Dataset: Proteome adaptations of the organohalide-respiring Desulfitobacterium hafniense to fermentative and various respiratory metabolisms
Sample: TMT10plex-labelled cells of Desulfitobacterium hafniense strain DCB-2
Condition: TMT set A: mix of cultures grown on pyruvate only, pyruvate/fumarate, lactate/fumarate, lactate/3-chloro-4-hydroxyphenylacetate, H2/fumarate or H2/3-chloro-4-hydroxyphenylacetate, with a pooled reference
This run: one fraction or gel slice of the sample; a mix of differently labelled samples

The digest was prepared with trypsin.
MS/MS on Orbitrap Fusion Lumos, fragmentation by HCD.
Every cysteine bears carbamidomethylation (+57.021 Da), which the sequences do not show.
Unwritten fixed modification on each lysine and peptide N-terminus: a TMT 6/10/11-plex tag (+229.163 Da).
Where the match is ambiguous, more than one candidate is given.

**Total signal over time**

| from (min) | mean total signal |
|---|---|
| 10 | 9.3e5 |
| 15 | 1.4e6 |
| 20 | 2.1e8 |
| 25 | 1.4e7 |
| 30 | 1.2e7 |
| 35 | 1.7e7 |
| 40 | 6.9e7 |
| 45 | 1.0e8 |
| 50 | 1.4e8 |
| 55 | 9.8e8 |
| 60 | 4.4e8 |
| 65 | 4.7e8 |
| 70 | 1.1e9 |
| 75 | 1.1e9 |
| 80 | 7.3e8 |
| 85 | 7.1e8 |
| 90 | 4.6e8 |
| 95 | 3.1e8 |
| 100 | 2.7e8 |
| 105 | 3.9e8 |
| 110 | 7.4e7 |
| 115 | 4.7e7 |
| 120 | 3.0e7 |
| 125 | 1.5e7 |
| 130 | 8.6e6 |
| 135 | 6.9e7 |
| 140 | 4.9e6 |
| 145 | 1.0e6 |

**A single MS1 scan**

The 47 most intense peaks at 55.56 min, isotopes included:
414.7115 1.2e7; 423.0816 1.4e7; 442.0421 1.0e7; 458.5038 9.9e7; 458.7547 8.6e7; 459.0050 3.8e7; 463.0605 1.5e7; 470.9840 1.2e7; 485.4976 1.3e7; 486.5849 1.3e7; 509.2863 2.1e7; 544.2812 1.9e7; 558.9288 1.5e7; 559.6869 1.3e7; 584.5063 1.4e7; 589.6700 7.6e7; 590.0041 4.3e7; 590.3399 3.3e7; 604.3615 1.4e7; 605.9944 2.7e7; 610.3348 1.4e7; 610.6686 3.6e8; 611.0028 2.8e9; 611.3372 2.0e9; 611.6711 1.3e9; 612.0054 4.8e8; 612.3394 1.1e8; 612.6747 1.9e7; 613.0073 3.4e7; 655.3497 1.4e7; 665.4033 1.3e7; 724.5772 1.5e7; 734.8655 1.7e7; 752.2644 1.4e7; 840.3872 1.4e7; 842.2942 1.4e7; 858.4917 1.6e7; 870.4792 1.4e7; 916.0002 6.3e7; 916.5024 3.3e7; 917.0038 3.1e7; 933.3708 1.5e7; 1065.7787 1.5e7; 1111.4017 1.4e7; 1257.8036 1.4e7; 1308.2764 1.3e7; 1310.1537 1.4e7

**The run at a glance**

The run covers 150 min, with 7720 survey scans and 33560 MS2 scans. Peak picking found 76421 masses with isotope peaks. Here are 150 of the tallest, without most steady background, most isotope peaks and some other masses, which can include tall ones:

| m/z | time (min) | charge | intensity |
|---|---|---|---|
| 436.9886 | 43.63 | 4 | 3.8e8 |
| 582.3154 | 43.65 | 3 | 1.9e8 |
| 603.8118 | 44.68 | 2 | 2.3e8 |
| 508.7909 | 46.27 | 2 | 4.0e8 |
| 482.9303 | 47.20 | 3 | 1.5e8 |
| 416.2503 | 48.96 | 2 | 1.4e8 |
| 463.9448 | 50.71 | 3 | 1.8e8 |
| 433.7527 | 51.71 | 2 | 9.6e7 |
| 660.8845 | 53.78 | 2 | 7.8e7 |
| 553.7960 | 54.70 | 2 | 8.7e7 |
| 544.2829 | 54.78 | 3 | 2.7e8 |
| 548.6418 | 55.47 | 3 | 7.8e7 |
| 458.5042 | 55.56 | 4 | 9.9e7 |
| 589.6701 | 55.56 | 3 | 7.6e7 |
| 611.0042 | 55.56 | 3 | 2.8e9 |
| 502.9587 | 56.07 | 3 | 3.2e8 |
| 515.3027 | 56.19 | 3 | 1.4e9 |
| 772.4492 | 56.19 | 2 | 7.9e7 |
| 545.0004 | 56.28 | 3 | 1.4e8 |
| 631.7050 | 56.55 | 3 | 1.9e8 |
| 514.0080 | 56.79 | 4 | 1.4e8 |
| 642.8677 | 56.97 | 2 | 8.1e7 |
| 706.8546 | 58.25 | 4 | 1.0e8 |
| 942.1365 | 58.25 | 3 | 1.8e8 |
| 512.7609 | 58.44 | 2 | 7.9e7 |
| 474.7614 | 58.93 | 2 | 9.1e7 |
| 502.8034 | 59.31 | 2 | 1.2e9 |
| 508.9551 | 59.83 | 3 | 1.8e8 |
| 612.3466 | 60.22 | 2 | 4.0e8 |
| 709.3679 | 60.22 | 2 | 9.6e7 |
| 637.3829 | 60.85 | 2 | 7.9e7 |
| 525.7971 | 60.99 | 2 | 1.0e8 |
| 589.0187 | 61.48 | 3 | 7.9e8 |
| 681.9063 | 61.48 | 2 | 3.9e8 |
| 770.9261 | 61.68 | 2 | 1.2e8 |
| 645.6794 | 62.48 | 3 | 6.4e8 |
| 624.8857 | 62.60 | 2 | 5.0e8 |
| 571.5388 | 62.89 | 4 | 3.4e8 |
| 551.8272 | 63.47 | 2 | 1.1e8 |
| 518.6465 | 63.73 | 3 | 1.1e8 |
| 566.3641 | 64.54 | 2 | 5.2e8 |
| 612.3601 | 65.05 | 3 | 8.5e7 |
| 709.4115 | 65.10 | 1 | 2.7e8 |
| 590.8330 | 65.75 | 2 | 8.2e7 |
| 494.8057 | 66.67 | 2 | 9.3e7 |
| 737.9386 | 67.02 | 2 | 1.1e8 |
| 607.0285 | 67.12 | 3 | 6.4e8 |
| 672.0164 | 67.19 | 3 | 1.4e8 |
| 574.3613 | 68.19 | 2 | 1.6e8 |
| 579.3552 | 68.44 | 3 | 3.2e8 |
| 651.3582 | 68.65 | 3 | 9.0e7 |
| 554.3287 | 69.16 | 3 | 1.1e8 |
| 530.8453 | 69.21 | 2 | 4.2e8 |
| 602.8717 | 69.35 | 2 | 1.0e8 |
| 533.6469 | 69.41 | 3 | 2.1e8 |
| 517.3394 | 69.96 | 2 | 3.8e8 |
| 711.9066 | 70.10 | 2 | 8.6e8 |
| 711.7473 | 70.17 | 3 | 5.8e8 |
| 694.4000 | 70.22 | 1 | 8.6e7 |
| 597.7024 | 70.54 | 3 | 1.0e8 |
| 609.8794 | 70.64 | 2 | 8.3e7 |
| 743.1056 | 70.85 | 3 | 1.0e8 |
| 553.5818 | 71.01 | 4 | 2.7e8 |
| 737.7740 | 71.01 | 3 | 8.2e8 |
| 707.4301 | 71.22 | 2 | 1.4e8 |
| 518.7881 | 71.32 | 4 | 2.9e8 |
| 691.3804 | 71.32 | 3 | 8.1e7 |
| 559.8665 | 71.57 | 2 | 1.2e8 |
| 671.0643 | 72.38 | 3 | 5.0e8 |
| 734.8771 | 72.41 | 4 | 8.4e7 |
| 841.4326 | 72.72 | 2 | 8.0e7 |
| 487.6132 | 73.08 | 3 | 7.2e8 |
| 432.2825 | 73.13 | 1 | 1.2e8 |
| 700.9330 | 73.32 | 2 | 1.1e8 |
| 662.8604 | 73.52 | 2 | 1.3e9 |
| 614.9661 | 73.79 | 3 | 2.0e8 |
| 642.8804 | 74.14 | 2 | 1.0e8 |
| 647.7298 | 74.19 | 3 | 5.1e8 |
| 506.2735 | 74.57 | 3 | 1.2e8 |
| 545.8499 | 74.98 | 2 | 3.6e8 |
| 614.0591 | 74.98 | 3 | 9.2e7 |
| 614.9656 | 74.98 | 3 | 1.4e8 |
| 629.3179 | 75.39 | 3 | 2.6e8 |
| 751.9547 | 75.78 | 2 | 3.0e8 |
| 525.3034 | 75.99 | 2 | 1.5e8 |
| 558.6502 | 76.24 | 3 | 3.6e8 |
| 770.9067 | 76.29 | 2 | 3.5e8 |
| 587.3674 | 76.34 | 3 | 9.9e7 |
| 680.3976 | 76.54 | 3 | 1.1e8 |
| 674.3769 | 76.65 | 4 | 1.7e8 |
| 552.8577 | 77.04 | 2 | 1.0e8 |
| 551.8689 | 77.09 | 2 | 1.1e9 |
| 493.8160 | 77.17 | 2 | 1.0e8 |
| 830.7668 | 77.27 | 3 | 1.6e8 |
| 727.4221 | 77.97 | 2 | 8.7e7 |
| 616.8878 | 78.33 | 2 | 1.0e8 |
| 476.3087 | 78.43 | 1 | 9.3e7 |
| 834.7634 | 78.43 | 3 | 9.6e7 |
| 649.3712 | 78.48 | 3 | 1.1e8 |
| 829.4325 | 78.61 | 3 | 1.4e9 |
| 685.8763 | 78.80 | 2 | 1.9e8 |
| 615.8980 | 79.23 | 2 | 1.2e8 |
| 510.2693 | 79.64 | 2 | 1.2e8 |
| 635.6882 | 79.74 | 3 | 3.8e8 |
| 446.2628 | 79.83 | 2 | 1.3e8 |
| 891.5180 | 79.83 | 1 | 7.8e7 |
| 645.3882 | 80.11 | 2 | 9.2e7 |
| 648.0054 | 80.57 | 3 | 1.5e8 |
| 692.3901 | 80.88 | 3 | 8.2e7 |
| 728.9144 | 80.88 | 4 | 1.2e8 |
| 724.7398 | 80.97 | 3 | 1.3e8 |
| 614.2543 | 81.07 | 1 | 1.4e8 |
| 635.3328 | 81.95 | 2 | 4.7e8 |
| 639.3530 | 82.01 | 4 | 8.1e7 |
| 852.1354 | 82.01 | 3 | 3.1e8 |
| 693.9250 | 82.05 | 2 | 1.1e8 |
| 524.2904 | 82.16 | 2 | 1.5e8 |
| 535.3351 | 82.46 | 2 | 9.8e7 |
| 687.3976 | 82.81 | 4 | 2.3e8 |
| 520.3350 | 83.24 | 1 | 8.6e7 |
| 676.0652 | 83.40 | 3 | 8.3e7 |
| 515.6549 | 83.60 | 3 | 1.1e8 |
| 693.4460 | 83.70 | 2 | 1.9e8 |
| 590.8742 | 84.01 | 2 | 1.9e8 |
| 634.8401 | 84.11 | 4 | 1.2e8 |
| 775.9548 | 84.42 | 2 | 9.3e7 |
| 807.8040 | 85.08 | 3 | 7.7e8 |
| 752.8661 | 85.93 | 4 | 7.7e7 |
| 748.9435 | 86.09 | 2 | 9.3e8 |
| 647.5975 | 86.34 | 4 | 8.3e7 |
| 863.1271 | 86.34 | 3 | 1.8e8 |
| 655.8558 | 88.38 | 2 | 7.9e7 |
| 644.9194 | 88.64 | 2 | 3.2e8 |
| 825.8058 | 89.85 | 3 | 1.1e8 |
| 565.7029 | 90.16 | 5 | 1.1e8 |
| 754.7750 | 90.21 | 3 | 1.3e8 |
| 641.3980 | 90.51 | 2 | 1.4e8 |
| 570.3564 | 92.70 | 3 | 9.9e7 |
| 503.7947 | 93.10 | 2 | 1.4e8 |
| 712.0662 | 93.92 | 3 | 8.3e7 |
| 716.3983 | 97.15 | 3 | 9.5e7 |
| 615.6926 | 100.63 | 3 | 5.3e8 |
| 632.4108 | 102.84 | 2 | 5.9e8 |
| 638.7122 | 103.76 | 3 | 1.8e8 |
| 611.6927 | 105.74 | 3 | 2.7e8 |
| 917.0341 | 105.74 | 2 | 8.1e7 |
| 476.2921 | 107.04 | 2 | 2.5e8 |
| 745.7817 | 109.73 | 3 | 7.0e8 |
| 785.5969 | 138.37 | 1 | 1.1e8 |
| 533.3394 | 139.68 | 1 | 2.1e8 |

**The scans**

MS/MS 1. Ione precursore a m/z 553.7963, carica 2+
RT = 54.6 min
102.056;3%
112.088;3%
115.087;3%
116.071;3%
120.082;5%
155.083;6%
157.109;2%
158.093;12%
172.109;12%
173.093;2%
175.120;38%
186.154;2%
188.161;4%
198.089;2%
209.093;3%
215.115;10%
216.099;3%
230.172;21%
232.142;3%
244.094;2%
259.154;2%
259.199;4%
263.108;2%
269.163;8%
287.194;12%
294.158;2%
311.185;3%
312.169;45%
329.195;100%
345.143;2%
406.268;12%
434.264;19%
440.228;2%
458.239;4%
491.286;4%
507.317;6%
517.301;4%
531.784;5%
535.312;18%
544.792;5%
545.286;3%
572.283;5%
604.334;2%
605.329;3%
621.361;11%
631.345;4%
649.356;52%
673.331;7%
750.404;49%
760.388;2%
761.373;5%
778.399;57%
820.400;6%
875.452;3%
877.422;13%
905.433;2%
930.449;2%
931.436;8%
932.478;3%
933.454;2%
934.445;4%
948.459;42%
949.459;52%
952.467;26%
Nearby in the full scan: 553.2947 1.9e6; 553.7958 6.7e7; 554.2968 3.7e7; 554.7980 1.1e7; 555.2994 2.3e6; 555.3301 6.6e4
Labelled peaks:
mz,ion
175.120,y1 +R
232.142,y2 +G
329.195,y3 +P
458.239,y4 +E
572.283,y5 +N
673.331,y6 +T
820.400,y7 +F
287.194,b1 +G
434.264,b2 +F
535.312,b3 +T
649.356,b4 +N
778.399,b5 +E
875.452,b6 +P
932.478,b7 +G
157.109,y1-18
158.093,y1-17
215.115,y2-17
311.185,y3-18
312.169,y3-17
440.228,y4-18
517.301,b3-18
631.345,b4-18
760.388,b5-18
761.373,b5-17
259.199,a1
406.268,a2
507.317,a3
621.361,a4
750.404,a5
544.792,parent-18^2
545.286,parent-17^2
155.083,PG internal
198.089,TN-18 internal
216.099,TN internal
244.094,NE internal
345.143,TNE internal
102.056,imm(E)
112.088,imm(R-17)
120.082,imm(F)
230.172,whole tag
Shortlist: {"GFTNEPGR": "confident, 99%"}
From: Uncharacterized protein (Dhaf_0281, B8G0T0)

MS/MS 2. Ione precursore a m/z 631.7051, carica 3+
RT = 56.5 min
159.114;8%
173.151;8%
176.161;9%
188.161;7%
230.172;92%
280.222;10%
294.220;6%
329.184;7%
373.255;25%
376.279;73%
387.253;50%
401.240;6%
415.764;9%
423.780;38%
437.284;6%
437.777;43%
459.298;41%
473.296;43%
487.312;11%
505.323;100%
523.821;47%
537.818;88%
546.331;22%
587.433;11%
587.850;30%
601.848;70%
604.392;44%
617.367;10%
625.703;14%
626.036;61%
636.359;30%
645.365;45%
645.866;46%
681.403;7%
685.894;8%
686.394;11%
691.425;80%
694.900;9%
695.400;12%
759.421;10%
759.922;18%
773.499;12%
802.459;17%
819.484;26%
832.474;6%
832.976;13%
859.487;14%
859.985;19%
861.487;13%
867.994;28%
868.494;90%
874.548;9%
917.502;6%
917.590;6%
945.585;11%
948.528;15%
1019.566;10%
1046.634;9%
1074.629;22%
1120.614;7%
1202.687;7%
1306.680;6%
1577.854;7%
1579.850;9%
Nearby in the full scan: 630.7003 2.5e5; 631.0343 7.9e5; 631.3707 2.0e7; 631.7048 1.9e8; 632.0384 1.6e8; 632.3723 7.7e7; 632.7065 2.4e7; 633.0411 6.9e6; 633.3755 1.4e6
Labelled peaks:
mz,ion
376.279,y1 +K
505.323,y2 +E
604.392,y3 +V
691.425,y4 +S
819.484,y5 +Q
948.528,y6 +E
1019.566,y7 +A
1120.614,y8 +T
1306.680,y10 +GE
587.433,b1 +K
294.220,b1^2
773.499,b3 +GE
387.253,b3^2
874.548,b4 +T
437.777,b4^2
945.585,b5 +A
473.296,b5^2
1074.629,b6 +E
537.818,b6^2
1202.687,b7 +Q
601.848,b7^2
645.365,b8^2 +S
694.900,b9^2 +V
759.421,b10^2 +E
487.312,y2-18
802.459,y5-17
401.240,y5-18^2
636.359,b8-18^2
685.894,b9-18^2
917.590,a5
1046.634,a6
625.703,parent-18^3
626.036,parent-17^3
230.172,whole tag
645.866,b8^2+i
686.394,b9-18^2+i
695.400,b9^2+i
Shortlist: {"KGETAEQSVEK": "confident, 99%"}
From: Prokaryotic membrane lipoprotein lipid attachment site profile (Dhaf_2969, B8FYR9)

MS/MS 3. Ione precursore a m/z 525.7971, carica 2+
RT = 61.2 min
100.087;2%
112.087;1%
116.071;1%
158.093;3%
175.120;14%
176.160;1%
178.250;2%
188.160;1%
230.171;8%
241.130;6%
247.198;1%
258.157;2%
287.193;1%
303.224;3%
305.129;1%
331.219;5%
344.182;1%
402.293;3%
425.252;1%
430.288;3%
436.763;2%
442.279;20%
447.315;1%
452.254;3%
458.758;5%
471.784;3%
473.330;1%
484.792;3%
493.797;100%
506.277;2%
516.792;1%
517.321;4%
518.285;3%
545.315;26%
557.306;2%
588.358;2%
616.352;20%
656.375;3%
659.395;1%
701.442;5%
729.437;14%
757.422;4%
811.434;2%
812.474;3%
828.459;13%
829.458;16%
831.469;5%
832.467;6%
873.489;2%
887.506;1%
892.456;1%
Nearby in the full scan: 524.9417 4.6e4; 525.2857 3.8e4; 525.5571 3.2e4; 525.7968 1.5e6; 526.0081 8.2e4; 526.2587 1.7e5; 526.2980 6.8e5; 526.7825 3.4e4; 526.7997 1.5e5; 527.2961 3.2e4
Labelled peaks:
mz,ion
175.120,y1 +R
506.277,y4 +ALM[Oxidation]
331.219,b1 +T
430.288,b2 +V
545.315,b3 +D
616.352,b4 +A
729.437,b5 +L
158.093,y1-17
258.157,y2-64
305.129,y2-17
442.279,y4-64
557.306,y5-64
656.375,y6-64
812.474,b6-64
303.224,a1
402.293,a2
517.321,a3
588.358,a4
701.442,a5
493.797,parent-64^2
516.792,parent-18^2
112.087,imm(R-17)
230.171,whole tag
Shortlist: {"TVDALM[Oxidation]R": "confident, 99%"}
From: Small ribosomal subunit protein uS10 (rpsJ, B8G1W5)

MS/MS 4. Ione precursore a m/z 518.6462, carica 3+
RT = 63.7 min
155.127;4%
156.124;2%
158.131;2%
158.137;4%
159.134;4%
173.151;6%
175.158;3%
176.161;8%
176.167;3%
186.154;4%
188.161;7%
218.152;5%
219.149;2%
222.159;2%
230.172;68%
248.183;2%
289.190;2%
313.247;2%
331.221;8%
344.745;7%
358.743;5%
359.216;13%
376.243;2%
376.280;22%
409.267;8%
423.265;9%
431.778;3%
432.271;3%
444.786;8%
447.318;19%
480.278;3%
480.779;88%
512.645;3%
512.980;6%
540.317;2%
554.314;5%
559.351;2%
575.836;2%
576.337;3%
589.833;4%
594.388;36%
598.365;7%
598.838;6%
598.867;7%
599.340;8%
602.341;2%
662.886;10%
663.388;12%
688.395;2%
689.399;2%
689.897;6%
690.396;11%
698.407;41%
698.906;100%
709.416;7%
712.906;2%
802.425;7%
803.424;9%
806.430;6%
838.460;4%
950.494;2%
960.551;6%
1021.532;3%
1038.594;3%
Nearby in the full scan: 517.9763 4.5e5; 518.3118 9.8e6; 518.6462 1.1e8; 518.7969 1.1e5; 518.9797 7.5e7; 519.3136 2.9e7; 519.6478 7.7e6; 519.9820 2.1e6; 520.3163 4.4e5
Labelled peaks:
mz,ion
376.280,y1 +K
447.318,y2 +A
594.388,y3 +F
709.416,y4 +D
838.460,y5 +E
598.365,y6^2 +K
359.216,b1 +E
358.743,b2^2 +K
423.265,b3^2 +E
960.551,b4 +D
480.779,b4^2
554.314,b5^2 +F
589.833,b6^2 +A
331.221,a1
512.645,parent-18^3
602.341,KED internal
230.172,whole tag
598.867,y6^2+i
Shortlist: {"EKEDFAK": "confident, 99%"}
From: Protein GrpE (grpE, B8FUN5)

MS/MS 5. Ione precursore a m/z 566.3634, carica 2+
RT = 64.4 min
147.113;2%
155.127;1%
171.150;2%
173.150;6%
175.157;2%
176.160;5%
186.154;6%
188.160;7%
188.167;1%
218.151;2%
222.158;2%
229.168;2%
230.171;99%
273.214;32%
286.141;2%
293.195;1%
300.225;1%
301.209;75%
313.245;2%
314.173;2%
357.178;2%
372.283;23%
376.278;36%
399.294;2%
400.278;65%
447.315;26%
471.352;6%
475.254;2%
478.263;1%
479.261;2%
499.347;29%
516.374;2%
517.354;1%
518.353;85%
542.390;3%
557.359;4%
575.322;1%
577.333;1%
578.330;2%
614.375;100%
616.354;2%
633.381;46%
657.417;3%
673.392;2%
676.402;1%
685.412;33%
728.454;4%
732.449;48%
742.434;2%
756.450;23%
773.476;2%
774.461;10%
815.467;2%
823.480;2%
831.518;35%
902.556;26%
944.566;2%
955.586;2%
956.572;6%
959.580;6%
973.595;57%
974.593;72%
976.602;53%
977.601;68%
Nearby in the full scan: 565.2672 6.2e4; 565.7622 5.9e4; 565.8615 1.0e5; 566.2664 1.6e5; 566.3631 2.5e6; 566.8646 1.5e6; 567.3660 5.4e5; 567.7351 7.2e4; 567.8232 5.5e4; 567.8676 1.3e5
Labelled peaks:
mz,ion
376.278,y1 +K
447.315,y2 +A
518.353,y3 +A
633.381,y4 +D
732.449,y5 +V
831.518,y6 +V
301.209,b1 +A
400.278,b2 +V
499.347,b3 +V
614.375,b4 +D
685.412,b5 +A
756.450,b6 +A
616.354,y4-17
273.214,a1
372.283,a2
471.352,a3
657.417,a5
728.454,a6
557.359,parent-18^2
286.141,VDA internal
314.173,VVD internal
357.178,VDAA internal
230.171,whole tag
Shortlist: {"AVVDAAK": "confident, 99%"}
From: Uncharacterized protein (Dhaf_3720, B8FRH6)

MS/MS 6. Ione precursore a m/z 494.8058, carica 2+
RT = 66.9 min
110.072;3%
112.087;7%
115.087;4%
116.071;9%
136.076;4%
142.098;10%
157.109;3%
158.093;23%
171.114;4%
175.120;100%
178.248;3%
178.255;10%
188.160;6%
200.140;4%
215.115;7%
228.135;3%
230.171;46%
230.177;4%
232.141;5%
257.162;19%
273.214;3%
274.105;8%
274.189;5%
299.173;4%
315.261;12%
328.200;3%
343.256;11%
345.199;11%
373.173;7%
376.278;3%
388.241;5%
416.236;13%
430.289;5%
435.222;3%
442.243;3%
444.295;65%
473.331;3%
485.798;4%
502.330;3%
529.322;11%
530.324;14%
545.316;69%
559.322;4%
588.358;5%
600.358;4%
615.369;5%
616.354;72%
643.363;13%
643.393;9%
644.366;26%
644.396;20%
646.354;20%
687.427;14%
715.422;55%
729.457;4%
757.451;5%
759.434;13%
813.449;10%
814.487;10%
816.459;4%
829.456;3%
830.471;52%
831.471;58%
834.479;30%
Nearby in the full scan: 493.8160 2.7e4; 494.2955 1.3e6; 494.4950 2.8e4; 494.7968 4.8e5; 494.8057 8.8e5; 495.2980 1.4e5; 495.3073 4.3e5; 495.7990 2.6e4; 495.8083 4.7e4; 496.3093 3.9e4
Labelled peaks:
mz,ion
175.120,y1 +R
274.189,y2 +V
444.295,y4 +AV
559.322,y5 +D
646.354,y6 +S
343.256,b1 +I
430.289,b2 +S
545.316,b3 +D
616.354,b4 +A
715.422,b5 +V
814.487,b6 +V
157.109,y1-18
158.093,y1-17
257.162,y2-17
315.261,a1
588.358,a4
687.427,a5
485.798,parent-18^2
171.114,AV internal
274.105,SDA internal
373.173,SDAV internal
112.087,imm(R-17)
230.171,whole tag
Shortlist: {"ISDAVVR": "confident, 99%"}
From: Small ribosomal subunit protein bS6 (rpsF, B8G0J4)

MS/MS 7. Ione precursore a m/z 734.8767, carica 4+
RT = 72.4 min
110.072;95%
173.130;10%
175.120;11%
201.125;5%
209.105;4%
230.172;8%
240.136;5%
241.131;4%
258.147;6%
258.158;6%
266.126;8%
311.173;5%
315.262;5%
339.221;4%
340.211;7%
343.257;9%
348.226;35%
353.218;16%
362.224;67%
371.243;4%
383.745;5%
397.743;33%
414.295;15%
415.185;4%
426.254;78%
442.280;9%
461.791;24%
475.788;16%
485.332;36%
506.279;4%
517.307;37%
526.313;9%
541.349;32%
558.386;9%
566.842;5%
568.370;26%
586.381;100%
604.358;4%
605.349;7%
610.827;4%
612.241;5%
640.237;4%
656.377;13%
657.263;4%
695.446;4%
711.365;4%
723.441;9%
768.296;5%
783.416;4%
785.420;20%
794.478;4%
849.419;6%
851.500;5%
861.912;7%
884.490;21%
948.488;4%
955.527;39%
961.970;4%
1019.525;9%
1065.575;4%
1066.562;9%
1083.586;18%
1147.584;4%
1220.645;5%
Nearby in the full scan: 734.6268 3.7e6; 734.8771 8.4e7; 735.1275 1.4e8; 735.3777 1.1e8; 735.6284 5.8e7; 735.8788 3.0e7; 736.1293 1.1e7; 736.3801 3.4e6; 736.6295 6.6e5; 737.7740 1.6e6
Labelled peaks:
mz,ion
175.120,y1 +R
506.279,y4 +AIM[Oxidation]
605.349,y5 +V
849.419,y7 +ED
948.488,y8 +V
1019.525,y9 +A
1147.584,y10 +Q
343.257,b1 +I
414.295,b2 +A
485.332,b3 +A
586.381,b4 +T
723.441,b5 +H
362.224,b5^2
794.478,b6 +A
397.743,b6^2
851.500,b7 +G
426.254,b7^2
475.788,b8^2 +V
526.313,b9^2 +T
604.358,b11^2 +VG
783.416,b15^2
258.158,y2-64
371.243,y3-64
442.280,y4-64
541.349,y5-64
656.377,y6-64
785.420,y7-64
884.490,y8-64
955.527,y9-64
1083.586,y10-64
1220.645,y11-64
568.370,b4-18
353.218,b5-18^2
517.307,b9-18^2
566.842,b10-18^2
315.262,a1
558.386,a4
695.446,a5
173.130,VT-28 internal
201.125,VT internal
209.105,HA internal
240.136,GVT-18 internal
258.147,GVT internal
266.126,HQ internal
415.185,AVED internal
110.072,imm(H)
230.172,whole tag
Shortlist: {"IAATHAGVTVGEDGGSHQAVEDVAIM[Oxidation]R": "confident, 99%"}
From: Transketolase central region (Dhaf_4744, B8FYY7)

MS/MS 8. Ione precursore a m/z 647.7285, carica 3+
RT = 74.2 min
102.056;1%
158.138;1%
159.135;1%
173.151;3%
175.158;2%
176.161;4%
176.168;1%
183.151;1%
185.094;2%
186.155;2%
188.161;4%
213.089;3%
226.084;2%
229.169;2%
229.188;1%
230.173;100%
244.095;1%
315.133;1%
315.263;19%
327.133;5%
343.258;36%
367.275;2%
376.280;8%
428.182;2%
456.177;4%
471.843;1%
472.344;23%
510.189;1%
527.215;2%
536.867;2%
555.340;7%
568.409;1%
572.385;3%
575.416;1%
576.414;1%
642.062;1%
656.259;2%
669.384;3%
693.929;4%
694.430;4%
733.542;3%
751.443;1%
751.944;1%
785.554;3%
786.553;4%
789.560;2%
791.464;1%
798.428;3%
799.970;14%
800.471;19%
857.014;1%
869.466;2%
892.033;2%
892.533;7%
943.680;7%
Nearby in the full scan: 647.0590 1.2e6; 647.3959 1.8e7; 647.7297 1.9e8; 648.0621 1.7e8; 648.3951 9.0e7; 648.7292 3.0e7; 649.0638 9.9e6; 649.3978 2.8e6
Labelled peaks:
mz,ion
376.280,y1 +K
733.542,y2 +K
367.275,y2^2
943.680,y4 +PI
472.344,y4^2
536.867,y5^2 +E
572.385,y6^2 +A
693.929,y8^2 +NE
751.443,y9^2 +D
799.970,y10^2 +P
343.258,b1 +I
555.340,b3 +PD
669.384,b4 +N
798.428,b5 +E
869.466,b6 +A
791.464,y10-17^2
315.263,a1
642.062,parent-17^3
185.094,PD-28 internal
213.089,PD internal
226.084,NE-18 internal
244.095,NE internal
315.133,NEA internal
327.133,PDN internal
456.177,PDNE internal
527.215,PDNEA internal
568.409,PIK internal
656.259,PDNEAE internal
102.056,imm(E)
230.173,whole tag
694.430,y8^2+i
751.944,y9^2+i
800.471,y10^2+i
Shortlist: {"IPDNEAEPIKK": "confident, 99%"}
From: Chaperone protein DnaK (dnaK, B8FUN4)

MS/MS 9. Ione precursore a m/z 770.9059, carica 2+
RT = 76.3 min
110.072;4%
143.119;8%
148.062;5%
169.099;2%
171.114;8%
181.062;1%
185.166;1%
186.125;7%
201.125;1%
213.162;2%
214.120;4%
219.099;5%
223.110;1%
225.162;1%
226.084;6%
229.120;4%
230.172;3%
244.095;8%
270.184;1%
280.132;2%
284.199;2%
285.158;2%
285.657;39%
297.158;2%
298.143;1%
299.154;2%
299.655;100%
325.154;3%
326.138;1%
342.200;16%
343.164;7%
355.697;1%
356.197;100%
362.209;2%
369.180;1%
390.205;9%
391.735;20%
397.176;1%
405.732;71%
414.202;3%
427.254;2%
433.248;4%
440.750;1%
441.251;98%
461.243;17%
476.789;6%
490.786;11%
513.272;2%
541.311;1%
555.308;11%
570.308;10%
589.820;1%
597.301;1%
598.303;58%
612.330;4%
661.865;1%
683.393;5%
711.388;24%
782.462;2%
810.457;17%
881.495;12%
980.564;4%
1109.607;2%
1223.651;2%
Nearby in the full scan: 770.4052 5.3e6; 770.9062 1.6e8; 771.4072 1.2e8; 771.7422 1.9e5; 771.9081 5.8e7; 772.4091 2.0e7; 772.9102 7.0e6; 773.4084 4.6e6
Labelled peaks:
mz,ion
148.062,y1 +E
219.099,y2 +A
390.205,b1 +C
461.243,b2 +A
598.303,b3 +H
711.388,b4 +L
810.457,b5 +V
881.495,b6 +A
441.251,b6^2
980.564,b7 +V
490.786,b7^2
1109.607,b8 +E
555.308,b8^2
1223.651,b9 +N
612.330,b9^2
661.865,b10^2 +V
414.202,y4-18
362.209,a1
433.248,a2
570.308,a3
683.393,a4
782.462,a5
270.184,VAV internal
284.199,LVA internal
285.158,NVA internal
325.154,VEN-18 internal
343.164,VEN internal
110.072,imm(H)
230.172,whole tag
Shortlist: {"CAHLVAVENVAE": "confident, 99%"}
From: Large ribosomal subunit protein uL30 (rpmD, B8G1Y4)

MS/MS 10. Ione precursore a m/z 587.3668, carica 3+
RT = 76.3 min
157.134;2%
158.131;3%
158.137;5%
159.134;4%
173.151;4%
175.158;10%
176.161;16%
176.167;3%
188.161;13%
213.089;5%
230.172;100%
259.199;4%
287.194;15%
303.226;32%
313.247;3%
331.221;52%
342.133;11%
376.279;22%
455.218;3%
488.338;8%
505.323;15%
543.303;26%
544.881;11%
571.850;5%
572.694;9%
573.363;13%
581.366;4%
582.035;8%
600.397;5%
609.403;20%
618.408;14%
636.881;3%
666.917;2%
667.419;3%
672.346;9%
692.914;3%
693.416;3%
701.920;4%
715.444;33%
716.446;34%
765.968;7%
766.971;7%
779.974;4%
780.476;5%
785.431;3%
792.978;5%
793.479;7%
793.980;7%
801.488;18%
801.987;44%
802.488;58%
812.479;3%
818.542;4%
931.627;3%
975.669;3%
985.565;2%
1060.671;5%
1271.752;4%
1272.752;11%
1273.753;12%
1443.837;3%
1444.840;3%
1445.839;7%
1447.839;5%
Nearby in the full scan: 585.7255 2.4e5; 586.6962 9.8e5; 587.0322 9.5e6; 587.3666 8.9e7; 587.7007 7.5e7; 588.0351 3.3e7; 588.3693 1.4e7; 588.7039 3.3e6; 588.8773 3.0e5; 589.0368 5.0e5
Labelled peaks:
mz,ion
376.279,y1 +K
505.323,y2 +E
618.408,y3 +L
975.669,y4 +K
488.338,y4^2
544.881,y5^2 +I
609.403,y6^2 +E
666.917,y7^2 +D
715.444,y8^2 +P
331.221,b1 +T
543.303,b3 +PD
672.346,b4 +E
785.431,b5 +I
571.850,b6^2 +K
692.914,b8^2 +LE
600.397,y3-18
303.226,a1
581.366,parent-18^3
342.133,PDE internal
455.218,PDEI internal
812.479,PDEIK internal
230.172,whole tag
667.419,y7^2+i
693.416,b8^2+i
Shortlist: {"TPDEIKLEK": "confident, 99%"}
From: Rhodanese domain protein (Dhaf_1513, B8FP40)

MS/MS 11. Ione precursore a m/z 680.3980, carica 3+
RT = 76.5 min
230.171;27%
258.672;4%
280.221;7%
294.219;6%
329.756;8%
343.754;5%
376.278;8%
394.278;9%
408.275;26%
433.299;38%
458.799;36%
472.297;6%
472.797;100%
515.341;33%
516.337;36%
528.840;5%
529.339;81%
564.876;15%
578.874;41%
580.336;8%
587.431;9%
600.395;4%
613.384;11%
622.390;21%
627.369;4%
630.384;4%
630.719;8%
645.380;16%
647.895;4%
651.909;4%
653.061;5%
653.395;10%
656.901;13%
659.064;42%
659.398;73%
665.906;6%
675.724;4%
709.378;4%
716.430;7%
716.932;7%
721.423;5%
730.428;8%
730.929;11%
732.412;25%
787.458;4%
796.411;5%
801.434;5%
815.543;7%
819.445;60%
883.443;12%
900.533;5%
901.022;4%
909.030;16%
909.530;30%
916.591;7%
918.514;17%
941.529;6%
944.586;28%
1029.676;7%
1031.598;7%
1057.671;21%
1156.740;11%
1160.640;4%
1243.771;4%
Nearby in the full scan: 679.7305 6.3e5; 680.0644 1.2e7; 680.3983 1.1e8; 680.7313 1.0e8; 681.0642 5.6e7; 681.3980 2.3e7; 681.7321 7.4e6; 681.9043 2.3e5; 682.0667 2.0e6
Labelled peaks:
mz,ion
376.278,y1 +K
433.299,y2 +G
580.336,y3 +M[Oxidation]
709.378,y4 +E
796.411,y5 +S
883.443,y6 +S
587.431,b1 +K
294.219,b1^2
343.754,b2^2 +V
815.543,b3 +E
408.275,b3^2
944.586,b4 +E
472.797,b4^2
1057.671,b5 +L
529.339,b5^2
1156.740,b6 +V
578.874,b6^2
1243.771,b7 +S
622.390,b7^2
665.906,b8^2 +S
730.428,b9^2 +E
516.337,y3-64
645.380,y4-64
732.412,y5-64
819.445,y6-64
918.514,y7-64
1031.598,y8-64
1160.640,y9-64
613.384,b7-18^2
656.901,b8-18^2
721.423,b9-18^2
916.591,a4
1029.676,a5
659.064,parent-64^3
230.171,whole tag
659.398,parent-64^3+i
730.929,b9^2+i
Shortlist: {"KVEELVSSEM[Oxidation]GK": "confident, 99%"}
From: Nucleoid-associated protein Dhaf_0051 (Dhaf_0051, B8FY15)

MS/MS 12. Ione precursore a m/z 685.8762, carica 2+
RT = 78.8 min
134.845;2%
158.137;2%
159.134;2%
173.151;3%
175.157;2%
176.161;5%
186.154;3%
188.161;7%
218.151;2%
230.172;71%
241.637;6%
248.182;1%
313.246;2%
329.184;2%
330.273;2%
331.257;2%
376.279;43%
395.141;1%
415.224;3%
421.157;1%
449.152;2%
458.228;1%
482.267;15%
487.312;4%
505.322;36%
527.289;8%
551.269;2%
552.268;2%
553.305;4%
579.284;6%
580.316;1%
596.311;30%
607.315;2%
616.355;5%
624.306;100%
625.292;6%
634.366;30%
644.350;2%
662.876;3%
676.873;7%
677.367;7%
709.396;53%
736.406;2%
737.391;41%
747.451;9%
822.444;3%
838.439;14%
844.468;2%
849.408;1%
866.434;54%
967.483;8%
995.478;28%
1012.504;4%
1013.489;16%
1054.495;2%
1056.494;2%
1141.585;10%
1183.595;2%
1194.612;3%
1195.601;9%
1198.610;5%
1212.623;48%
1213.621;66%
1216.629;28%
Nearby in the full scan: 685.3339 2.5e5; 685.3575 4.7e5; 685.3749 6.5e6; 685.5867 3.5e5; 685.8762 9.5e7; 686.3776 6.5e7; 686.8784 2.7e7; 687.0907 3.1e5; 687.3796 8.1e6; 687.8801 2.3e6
Labelled peaks:
mz,ion
376.279,y1 +K
505.322,y2 +E
634.366,y3 +E
737.391,b4
866.434,b5 +E
995.478,b6 +E
487.312,y2-18
616.355,y3-18
709.396,a4
838.439,a5
967.483,a6
676.873,parent-18^2
677.367,parent-17^2
230.172,whole tag
Shortlist: {"W[Trp->Kynurenin]AM[Oxidation]VEEK": "fairly confident, 85%"}
From: Prokaryotic membrane lipoprotein lipid attachment site profile (Dhaf_3107, B8G069)

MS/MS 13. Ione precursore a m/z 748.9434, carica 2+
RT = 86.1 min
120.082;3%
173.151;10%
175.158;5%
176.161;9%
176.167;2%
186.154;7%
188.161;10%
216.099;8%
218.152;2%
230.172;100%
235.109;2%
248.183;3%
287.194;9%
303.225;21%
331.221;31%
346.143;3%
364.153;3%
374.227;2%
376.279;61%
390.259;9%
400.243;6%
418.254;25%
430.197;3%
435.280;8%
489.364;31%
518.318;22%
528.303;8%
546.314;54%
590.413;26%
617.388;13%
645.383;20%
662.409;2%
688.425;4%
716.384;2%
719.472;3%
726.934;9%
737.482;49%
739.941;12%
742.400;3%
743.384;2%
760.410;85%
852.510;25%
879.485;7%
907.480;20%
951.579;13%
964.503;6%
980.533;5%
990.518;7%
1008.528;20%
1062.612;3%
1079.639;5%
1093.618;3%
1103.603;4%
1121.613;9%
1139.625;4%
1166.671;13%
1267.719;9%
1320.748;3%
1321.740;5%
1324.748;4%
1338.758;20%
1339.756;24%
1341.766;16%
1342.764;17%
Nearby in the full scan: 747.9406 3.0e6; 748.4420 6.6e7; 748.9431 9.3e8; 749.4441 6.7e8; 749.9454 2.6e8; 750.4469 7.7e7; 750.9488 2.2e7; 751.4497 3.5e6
Labelled peaks:
mz,ion
376.279,y1 +K
489.364,y2 +L
590.413,y3 +T
737.482,y4 +F
852.510,y5 +D
951.579,y6 +V
1079.639,y7 +Q
1166.671,y8 +S
331.221,b1 +T
418.254,b2 +S
546.314,b3 +Q
645.383,b4 +V
760.410,b5 +D
907.480,b6 +F
1008.528,b7 +T
1121.613,b8 +L
719.472,y4-18
1062.612,y7-17
400.243,b2-18
528.303,b3-18
742.400,b5-18
743.384,b5-17
990.518,b7-18
1103.603,b8-18
303.225,a1
390.259,a2
518.318,a3
617.388,a4
879.485,a6
980.533,a7
1093.618,a8
739.941,parent-18^2
216.099,SQ internal
346.143,DFT-18 internal
364.153,DFT internal
430.197,SQVD internal
120.082,imm(F)
230.172,whole tag
Shortlist: {"TSQVDFTLK": "confident, 99%"}
From: Putative cell wall binding repeat 2-containing protein (Dhaf_4483, B8FWI6)

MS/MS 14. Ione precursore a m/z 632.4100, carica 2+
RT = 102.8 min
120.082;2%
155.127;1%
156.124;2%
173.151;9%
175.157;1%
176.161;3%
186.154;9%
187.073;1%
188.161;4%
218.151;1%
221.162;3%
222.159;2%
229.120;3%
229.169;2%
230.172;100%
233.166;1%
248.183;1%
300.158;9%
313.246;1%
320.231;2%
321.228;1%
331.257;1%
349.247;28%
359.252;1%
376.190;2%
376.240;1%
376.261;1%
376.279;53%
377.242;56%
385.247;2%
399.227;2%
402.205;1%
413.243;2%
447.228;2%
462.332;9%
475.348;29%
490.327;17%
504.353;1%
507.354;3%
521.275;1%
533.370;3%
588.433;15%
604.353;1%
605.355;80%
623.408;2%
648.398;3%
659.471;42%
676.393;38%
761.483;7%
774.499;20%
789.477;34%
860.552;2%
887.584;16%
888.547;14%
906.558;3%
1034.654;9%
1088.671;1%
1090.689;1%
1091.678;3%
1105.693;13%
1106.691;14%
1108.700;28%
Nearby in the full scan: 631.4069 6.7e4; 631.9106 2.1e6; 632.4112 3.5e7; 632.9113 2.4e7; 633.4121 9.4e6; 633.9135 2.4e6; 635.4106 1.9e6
Labelled peaks:
mz,ion
376.279,y1 +K
475.348,y2 +V
588.433,y3 +L
659.471,y4 +A
774.499,y5 +D
887.584,y6 +I
377.242,b1 +F
490.327,b2 +I
605.355,b3 +D
676.393,b4 +A
789.477,b5 +L
888.547,b6 +V
359.252,y1-17
349.247,a1
462.332,a2
648.398,a4
761.483,a5
860.552,a6
623.408,parent-18^2
187.073,DA internal
229.120,ID internal
300.158,IDA internal
399.227,DALV internal
413.243,IDAL internal
120.082,imm(F)
230.172,whole tag
Shortlist: {"FIDALVK": "confident, 99%"}
From: Peptidoglycan-binding LysM (Dhaf_2242, B8FSR2)

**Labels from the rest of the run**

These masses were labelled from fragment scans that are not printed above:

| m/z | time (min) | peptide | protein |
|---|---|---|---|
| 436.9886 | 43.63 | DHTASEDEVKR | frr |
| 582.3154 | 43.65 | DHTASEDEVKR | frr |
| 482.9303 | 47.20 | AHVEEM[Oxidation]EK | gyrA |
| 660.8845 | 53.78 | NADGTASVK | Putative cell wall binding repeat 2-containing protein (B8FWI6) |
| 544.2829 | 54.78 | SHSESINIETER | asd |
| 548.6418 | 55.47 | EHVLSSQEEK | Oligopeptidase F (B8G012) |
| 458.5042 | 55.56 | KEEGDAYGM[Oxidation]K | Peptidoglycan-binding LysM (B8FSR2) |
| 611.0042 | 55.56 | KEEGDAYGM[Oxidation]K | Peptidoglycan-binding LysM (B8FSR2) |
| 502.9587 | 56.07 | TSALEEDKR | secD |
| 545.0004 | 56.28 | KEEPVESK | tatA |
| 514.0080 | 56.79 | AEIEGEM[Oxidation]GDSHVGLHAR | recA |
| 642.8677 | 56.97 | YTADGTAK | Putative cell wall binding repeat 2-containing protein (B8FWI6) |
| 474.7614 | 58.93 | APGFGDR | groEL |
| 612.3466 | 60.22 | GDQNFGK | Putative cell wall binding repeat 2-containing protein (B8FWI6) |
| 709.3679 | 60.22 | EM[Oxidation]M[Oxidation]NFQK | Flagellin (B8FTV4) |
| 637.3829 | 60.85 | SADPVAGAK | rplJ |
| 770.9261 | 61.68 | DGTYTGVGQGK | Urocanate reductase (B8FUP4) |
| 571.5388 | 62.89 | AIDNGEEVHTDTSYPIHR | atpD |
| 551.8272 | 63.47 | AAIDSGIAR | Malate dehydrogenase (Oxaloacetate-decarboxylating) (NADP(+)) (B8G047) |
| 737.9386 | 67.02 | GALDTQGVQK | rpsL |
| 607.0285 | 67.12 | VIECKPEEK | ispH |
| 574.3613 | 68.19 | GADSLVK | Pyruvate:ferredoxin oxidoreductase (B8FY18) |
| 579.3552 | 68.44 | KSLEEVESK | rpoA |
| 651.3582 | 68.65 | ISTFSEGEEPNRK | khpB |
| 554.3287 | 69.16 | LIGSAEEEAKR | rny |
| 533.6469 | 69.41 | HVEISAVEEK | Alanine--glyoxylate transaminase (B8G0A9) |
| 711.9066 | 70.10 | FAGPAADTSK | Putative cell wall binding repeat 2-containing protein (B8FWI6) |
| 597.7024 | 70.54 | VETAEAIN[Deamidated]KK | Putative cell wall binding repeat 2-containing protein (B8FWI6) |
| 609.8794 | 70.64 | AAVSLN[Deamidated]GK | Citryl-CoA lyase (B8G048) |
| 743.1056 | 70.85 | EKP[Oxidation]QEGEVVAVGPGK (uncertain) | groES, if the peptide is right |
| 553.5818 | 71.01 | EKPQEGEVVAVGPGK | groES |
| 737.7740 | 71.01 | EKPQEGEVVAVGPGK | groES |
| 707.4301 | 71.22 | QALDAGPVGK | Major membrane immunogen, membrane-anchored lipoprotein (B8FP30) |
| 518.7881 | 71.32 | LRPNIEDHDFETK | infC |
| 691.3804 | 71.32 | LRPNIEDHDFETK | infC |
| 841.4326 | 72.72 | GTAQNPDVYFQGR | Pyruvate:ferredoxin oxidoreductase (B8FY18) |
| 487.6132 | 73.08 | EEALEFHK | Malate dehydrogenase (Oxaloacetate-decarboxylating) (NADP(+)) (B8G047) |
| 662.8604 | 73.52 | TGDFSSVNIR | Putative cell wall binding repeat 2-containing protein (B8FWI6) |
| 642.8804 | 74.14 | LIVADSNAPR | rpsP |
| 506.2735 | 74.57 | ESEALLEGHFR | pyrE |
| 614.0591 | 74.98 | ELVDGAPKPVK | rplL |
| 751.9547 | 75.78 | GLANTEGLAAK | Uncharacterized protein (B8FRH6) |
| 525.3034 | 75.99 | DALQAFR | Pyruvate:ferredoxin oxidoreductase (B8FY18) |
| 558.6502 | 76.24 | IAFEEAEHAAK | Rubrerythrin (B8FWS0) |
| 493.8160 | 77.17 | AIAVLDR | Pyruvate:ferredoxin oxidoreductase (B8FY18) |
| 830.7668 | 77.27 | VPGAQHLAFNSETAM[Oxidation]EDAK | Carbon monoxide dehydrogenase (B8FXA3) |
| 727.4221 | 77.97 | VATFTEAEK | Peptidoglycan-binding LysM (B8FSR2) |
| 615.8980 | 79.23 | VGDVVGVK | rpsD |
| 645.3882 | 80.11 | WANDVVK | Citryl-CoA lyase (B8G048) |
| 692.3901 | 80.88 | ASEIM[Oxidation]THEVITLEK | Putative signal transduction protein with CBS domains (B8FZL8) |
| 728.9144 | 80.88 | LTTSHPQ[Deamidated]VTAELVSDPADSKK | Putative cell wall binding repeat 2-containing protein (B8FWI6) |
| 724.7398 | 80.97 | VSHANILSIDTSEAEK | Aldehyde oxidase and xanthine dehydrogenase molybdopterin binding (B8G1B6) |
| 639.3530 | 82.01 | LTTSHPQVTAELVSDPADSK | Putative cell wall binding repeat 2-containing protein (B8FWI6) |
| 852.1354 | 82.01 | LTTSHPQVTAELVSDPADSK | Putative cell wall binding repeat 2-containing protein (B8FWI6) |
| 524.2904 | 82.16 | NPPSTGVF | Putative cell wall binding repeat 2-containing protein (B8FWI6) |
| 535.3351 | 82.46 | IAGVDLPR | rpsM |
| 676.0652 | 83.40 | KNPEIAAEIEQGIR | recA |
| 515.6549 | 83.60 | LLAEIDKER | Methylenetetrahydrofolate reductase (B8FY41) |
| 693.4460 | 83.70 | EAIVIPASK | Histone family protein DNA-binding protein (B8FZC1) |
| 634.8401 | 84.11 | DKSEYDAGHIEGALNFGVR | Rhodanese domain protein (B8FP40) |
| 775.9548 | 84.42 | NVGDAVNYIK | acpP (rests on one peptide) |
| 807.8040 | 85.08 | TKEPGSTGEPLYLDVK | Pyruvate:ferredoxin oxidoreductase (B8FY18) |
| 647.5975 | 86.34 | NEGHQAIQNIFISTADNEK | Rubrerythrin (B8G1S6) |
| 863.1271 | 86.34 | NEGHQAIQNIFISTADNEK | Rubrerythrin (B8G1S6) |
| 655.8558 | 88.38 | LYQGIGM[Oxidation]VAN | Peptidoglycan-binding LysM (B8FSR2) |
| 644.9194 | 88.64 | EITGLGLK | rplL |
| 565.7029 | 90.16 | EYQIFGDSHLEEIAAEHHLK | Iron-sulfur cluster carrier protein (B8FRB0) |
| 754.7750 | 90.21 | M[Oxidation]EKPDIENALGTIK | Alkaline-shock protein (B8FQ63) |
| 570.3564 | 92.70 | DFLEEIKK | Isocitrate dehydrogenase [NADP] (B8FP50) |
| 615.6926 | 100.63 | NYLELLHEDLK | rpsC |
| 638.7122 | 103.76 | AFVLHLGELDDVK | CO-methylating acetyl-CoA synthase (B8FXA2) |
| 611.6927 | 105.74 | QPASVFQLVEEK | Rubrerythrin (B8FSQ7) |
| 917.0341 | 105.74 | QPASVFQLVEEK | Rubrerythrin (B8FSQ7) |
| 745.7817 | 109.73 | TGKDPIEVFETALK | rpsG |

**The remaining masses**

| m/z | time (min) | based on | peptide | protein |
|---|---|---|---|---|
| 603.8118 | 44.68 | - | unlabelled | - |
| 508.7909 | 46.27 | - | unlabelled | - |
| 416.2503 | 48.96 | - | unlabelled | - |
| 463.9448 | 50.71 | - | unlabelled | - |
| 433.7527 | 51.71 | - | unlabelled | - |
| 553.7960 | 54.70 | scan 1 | GFTNEPGR | Uncharacterized protein (B8G0T0) |
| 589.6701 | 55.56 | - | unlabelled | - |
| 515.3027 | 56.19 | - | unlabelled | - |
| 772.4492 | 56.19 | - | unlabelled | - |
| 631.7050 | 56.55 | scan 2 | KGETAEQSVEK | Prokaryotic membrane lipoprotein lipid attachment site profile (B8FYR9) |
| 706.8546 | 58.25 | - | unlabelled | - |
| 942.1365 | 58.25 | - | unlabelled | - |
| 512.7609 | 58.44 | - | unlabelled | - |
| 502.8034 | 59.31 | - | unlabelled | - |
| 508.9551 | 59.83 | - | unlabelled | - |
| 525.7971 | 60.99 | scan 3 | TVDALM[Oxidation]R | rpsJ |
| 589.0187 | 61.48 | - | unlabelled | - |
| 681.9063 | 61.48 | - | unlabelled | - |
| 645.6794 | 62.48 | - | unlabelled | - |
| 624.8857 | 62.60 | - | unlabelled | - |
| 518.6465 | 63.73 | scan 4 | EKEDFAK | grpE |
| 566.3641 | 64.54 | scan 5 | AVVDAAK | Uncharacterized protein (B8FRH6) |
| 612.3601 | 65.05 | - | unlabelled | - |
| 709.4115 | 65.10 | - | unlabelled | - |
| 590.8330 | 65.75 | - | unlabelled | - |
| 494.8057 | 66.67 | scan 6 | ISDAVVR | rpsF |
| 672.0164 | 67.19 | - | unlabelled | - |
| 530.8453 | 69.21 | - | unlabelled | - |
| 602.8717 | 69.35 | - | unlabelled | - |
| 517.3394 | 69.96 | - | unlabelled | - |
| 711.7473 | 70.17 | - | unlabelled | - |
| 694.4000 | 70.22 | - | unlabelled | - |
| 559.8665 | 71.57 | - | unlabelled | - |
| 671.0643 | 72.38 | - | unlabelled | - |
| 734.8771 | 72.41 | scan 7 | IAATHAGVTVGEDGGSHQAVEDVAIM[Oxidation]R | Transketolase central region (B8FYY7) |
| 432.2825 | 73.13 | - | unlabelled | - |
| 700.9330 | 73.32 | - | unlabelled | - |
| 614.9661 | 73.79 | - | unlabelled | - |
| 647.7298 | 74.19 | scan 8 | IPDNEAEPIKK | dnaK |
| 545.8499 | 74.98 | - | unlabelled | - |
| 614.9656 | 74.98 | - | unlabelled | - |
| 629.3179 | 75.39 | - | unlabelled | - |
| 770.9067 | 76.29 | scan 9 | CAHLVAVENVAE | rpmD |
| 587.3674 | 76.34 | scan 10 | TPDEIKLEK | Rhodanese domain protein (B8FP40) |
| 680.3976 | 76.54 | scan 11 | KVEELVSSEM[Oxidation]GK | Nucleoid-associated protein Dhaf_0051 (B8FY15) |
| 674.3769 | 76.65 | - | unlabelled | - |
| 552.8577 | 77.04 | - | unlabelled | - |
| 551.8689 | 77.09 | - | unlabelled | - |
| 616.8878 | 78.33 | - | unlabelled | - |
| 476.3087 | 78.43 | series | likely a PEG-type polymer or detergent, in a series 44.026 Da apart in neutral mass | - |
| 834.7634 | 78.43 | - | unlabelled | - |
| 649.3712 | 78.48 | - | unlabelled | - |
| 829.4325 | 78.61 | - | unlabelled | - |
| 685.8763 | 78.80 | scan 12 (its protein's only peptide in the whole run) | W[Trp->Kynurenin]AM[Oxidation]VEEK | Prokaryotic membrane lipoprotein lipid attachment site profile (B8G069) (rests on one peptide) |
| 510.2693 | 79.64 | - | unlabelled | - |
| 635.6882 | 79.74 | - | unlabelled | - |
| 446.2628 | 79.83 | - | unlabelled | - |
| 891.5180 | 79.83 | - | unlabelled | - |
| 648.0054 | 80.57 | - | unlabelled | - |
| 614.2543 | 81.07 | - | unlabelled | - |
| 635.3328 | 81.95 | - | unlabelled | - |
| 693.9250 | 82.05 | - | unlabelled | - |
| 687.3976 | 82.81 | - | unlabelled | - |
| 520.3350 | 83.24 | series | likely a PEG-type polymer or detergent, in a series 44.026 Da apart in neutral mass | - |
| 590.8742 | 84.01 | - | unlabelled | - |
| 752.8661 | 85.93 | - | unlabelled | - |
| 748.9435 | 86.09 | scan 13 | TSQVDFTLK | Putative cell wall binding repeat 2-containing protein (B8FWI6) |
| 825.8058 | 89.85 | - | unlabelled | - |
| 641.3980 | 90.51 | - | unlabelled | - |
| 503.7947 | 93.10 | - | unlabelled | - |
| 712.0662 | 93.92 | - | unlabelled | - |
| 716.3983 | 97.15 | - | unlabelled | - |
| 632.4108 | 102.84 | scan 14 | FIDALVK | Peptidoglycan-binding LysM (B8FSR2) |
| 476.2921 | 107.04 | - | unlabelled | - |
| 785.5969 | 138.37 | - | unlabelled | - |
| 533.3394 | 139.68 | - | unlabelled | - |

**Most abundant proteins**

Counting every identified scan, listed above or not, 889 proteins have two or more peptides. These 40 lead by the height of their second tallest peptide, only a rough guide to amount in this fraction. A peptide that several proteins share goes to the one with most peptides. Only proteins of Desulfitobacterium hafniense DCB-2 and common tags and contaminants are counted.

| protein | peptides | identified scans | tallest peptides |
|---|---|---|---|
| Putative cell wall binding repeat 2-containing protein (Dhaf_4483, B8FWI6) | 76 | 118 | 1.3e9 9.3e8 8.6e8 |
| Peptidoglycan-binding LysM (Dhaf_2242, B8FSR2) | 23 | 38 | 2.8e9 5.9e8 8.7e7 |
| Uncharacterized protein (Dhaf_3720, B8FRH6) | 19 | 30 | 5.2e8 3.0e8 6.5e7 |
| Pyruvate:ferredoxin oxidoreductase (Dhaf_0054, B8FY18) | 63 | 104 | 7.7e8 1.6e8 1.5e8 |
| Malate dehydrogenase (Oxaloacetate-decarboxylating) (NADP(+)) (Dhaf_3085, B8G047) | 12 | 17 | 7.2e8 1.1e8 1.5e7 |
| Rhodanese domain protein (Dhaf_1513, B8FP40) | 9 | 18 | 1.2e8 9.9e7 5.6e7 |
| Large ribosomal subunit protein bL12 (rplL, B8G1V3) | 6 | 11 | 3.2e8 9.2e7 2.6e7 |
| Citryl-CoA lyase (Dhaf_3086, B8G048) | 19 | 33 | 9.2e7 8.3e7 6.9e7 |
| Protein RecA (recA, B8G068) | 5 | 11 | 1.4e8 8.3e7 3.1e6 |
| Flagellin (Dhaf_4189, B8FTV4) | 20 | 39 | 9.6e7 7.6e7 6.6e7 |
| Chaperonin GroEL (groEL, B8FNT7) | 17 | 27 | 9.1e7 7.2e7 4.5e7 |
| Chaperone protein DnaK (dnaK, B8FUN4) | 20 | 28 | 5.1e8 6.9e7 2.2e7 |
| DNA gyrase subunit A (gyrA, B8FXX1) | 18 | 26 | 1.5e8 6.3e7 3.7e7 |
| Rubrerythrin (Dhaf_0382, B8G1S6) | 13 | 22 | 8.3e7 5.9e7 1.4e7 |
| Large ribosomal subunit protein uL10 (rplJ, B8G1V2) | 11 | 16 | 7.9e7 5.8e7 3.4e7 |
| Small ribosomal subunit protein uS3 (rpsC, B8G1X2) | 9 | 14 | 5.3e8 5.5e7 1.0e7 |
| CO-methylating acetyl-CoA synthase (Dhaf_2797, B8FXA2) | 17 | 32 | 1.8e8 5.4e7 1.4e7 |
| Nicotinate-nucleotide--dimethylbenzimidazole phosphoribosyltransferase (cobT, B8G2F3) | 10 | 21 | 5.7e7 5.3e7 9.1e6 |
| Chaperone protein HtpG (htpG, Q24VT7) | 14 | 19 | 5.6e7 5.0e7 4.9e6 |
| Small ribosomal subunit protein uS13 (rpsM, B8G1Z1) | 6 | 9 | 9.8e7 4.9e7 4.3e7 |
| Large ribosomal subunit protein uL30 (rpmD, B8G1Y4) | 6 | 15 | 3.5e8 4.4e7 2.8e7 |
| Hydrogen:quinone oxidoreductase (Dhaf_2742, B8FWF6) | 17 | 26 | 5.3e7 4.3e7 4.0e7 |
| Methyl-accepting chemotaxis sensory transducer (Dhaf_4393, B8FVJ6) | 9 | 14 | 7.0e7 4.3e7 2.7e6 |
| Urocanate reductase (Dhaf_4309, B8FUP4) | 26 | 46 | 1.2e8 4.2e7 2.5e7 |
| Co-chaperonin GroES (groES, B8FNT6) | 5 | 12 | 8.2e8 4.2e7 8.6e6 |
| Elongation factor G (fusA, B8G1W3) | 29 | 40 | 4.5e7 3.9e7 3.1e7 |
| Multifunctional fusion protein (secD, B8FQU8) | 11 | 15 | 3.2e8 3.9e7 3.2e7 |
| Histone family protein DNA-binding protein (Dhaf_0135, B8FZC1) | 6 | 9 | 1.9e8 3.8e7 4.5e6 |
| NADH-quinone oxidoreductase subunit D (nuoD, Q24UB8) | 11 | 17 | 6.2e7 3.7e7 9.7e6 |
| Large ribosomal subunit protein uL18 (rplR, B8G1Y2) | 5 | 5 | 4.4e7 3.7e7 1.2e7 |
| ATP synthase subunit beta (atpD, B8FZ34) | 15 | 25 | 3.4e8 3.6e7 1.1e7 |
| Ribonuclease Y (rny, Q24W62) | 11 | 23 | 1.1e8 3.6e7 2.0e7 |
| ATPase AAA-2 domain protein (Dhaf_0389, B8G1T3) | 14 | 19 | 5.0e7 3.6e7 2.0e7 |
| Electron transfer flavoprotein small subunit (Dhaf_2776, B8FX81) | 7 | 10 | 7.1e7 3.6e7 1.7e7 |
| Small ribosomal subunit protein uS4 (rpsD, B8G1Z3) | 13 | 14 | 1.2e8 3.3e7 2.4e7 |
| Elongation factor Ts (tsf, B8FRG4) | 8 | 12 | 3.5e7 3.2e7 1.8e7 |
| Putative signal transduction protein with CBS domains (Dhaf_1032, B8FZL8) | 3 | 6 | 8.2e7 3.1e7 0 |
| Elongation factor Tu (tuf, B8G1W4) | 24 | 33 | 4.8e7 2.9e7 1.7e7 |
| Small ribosomal subunit protein bS16 (rpsP, B8FRL6) | 4 | 11 | 1.0e8 2.9e7 8.6e5 |
| Porphobilinogen deaminase (hemC, B8G2M2) | 5 | 8 | 4.9e7 2.9e7 2.1e6 |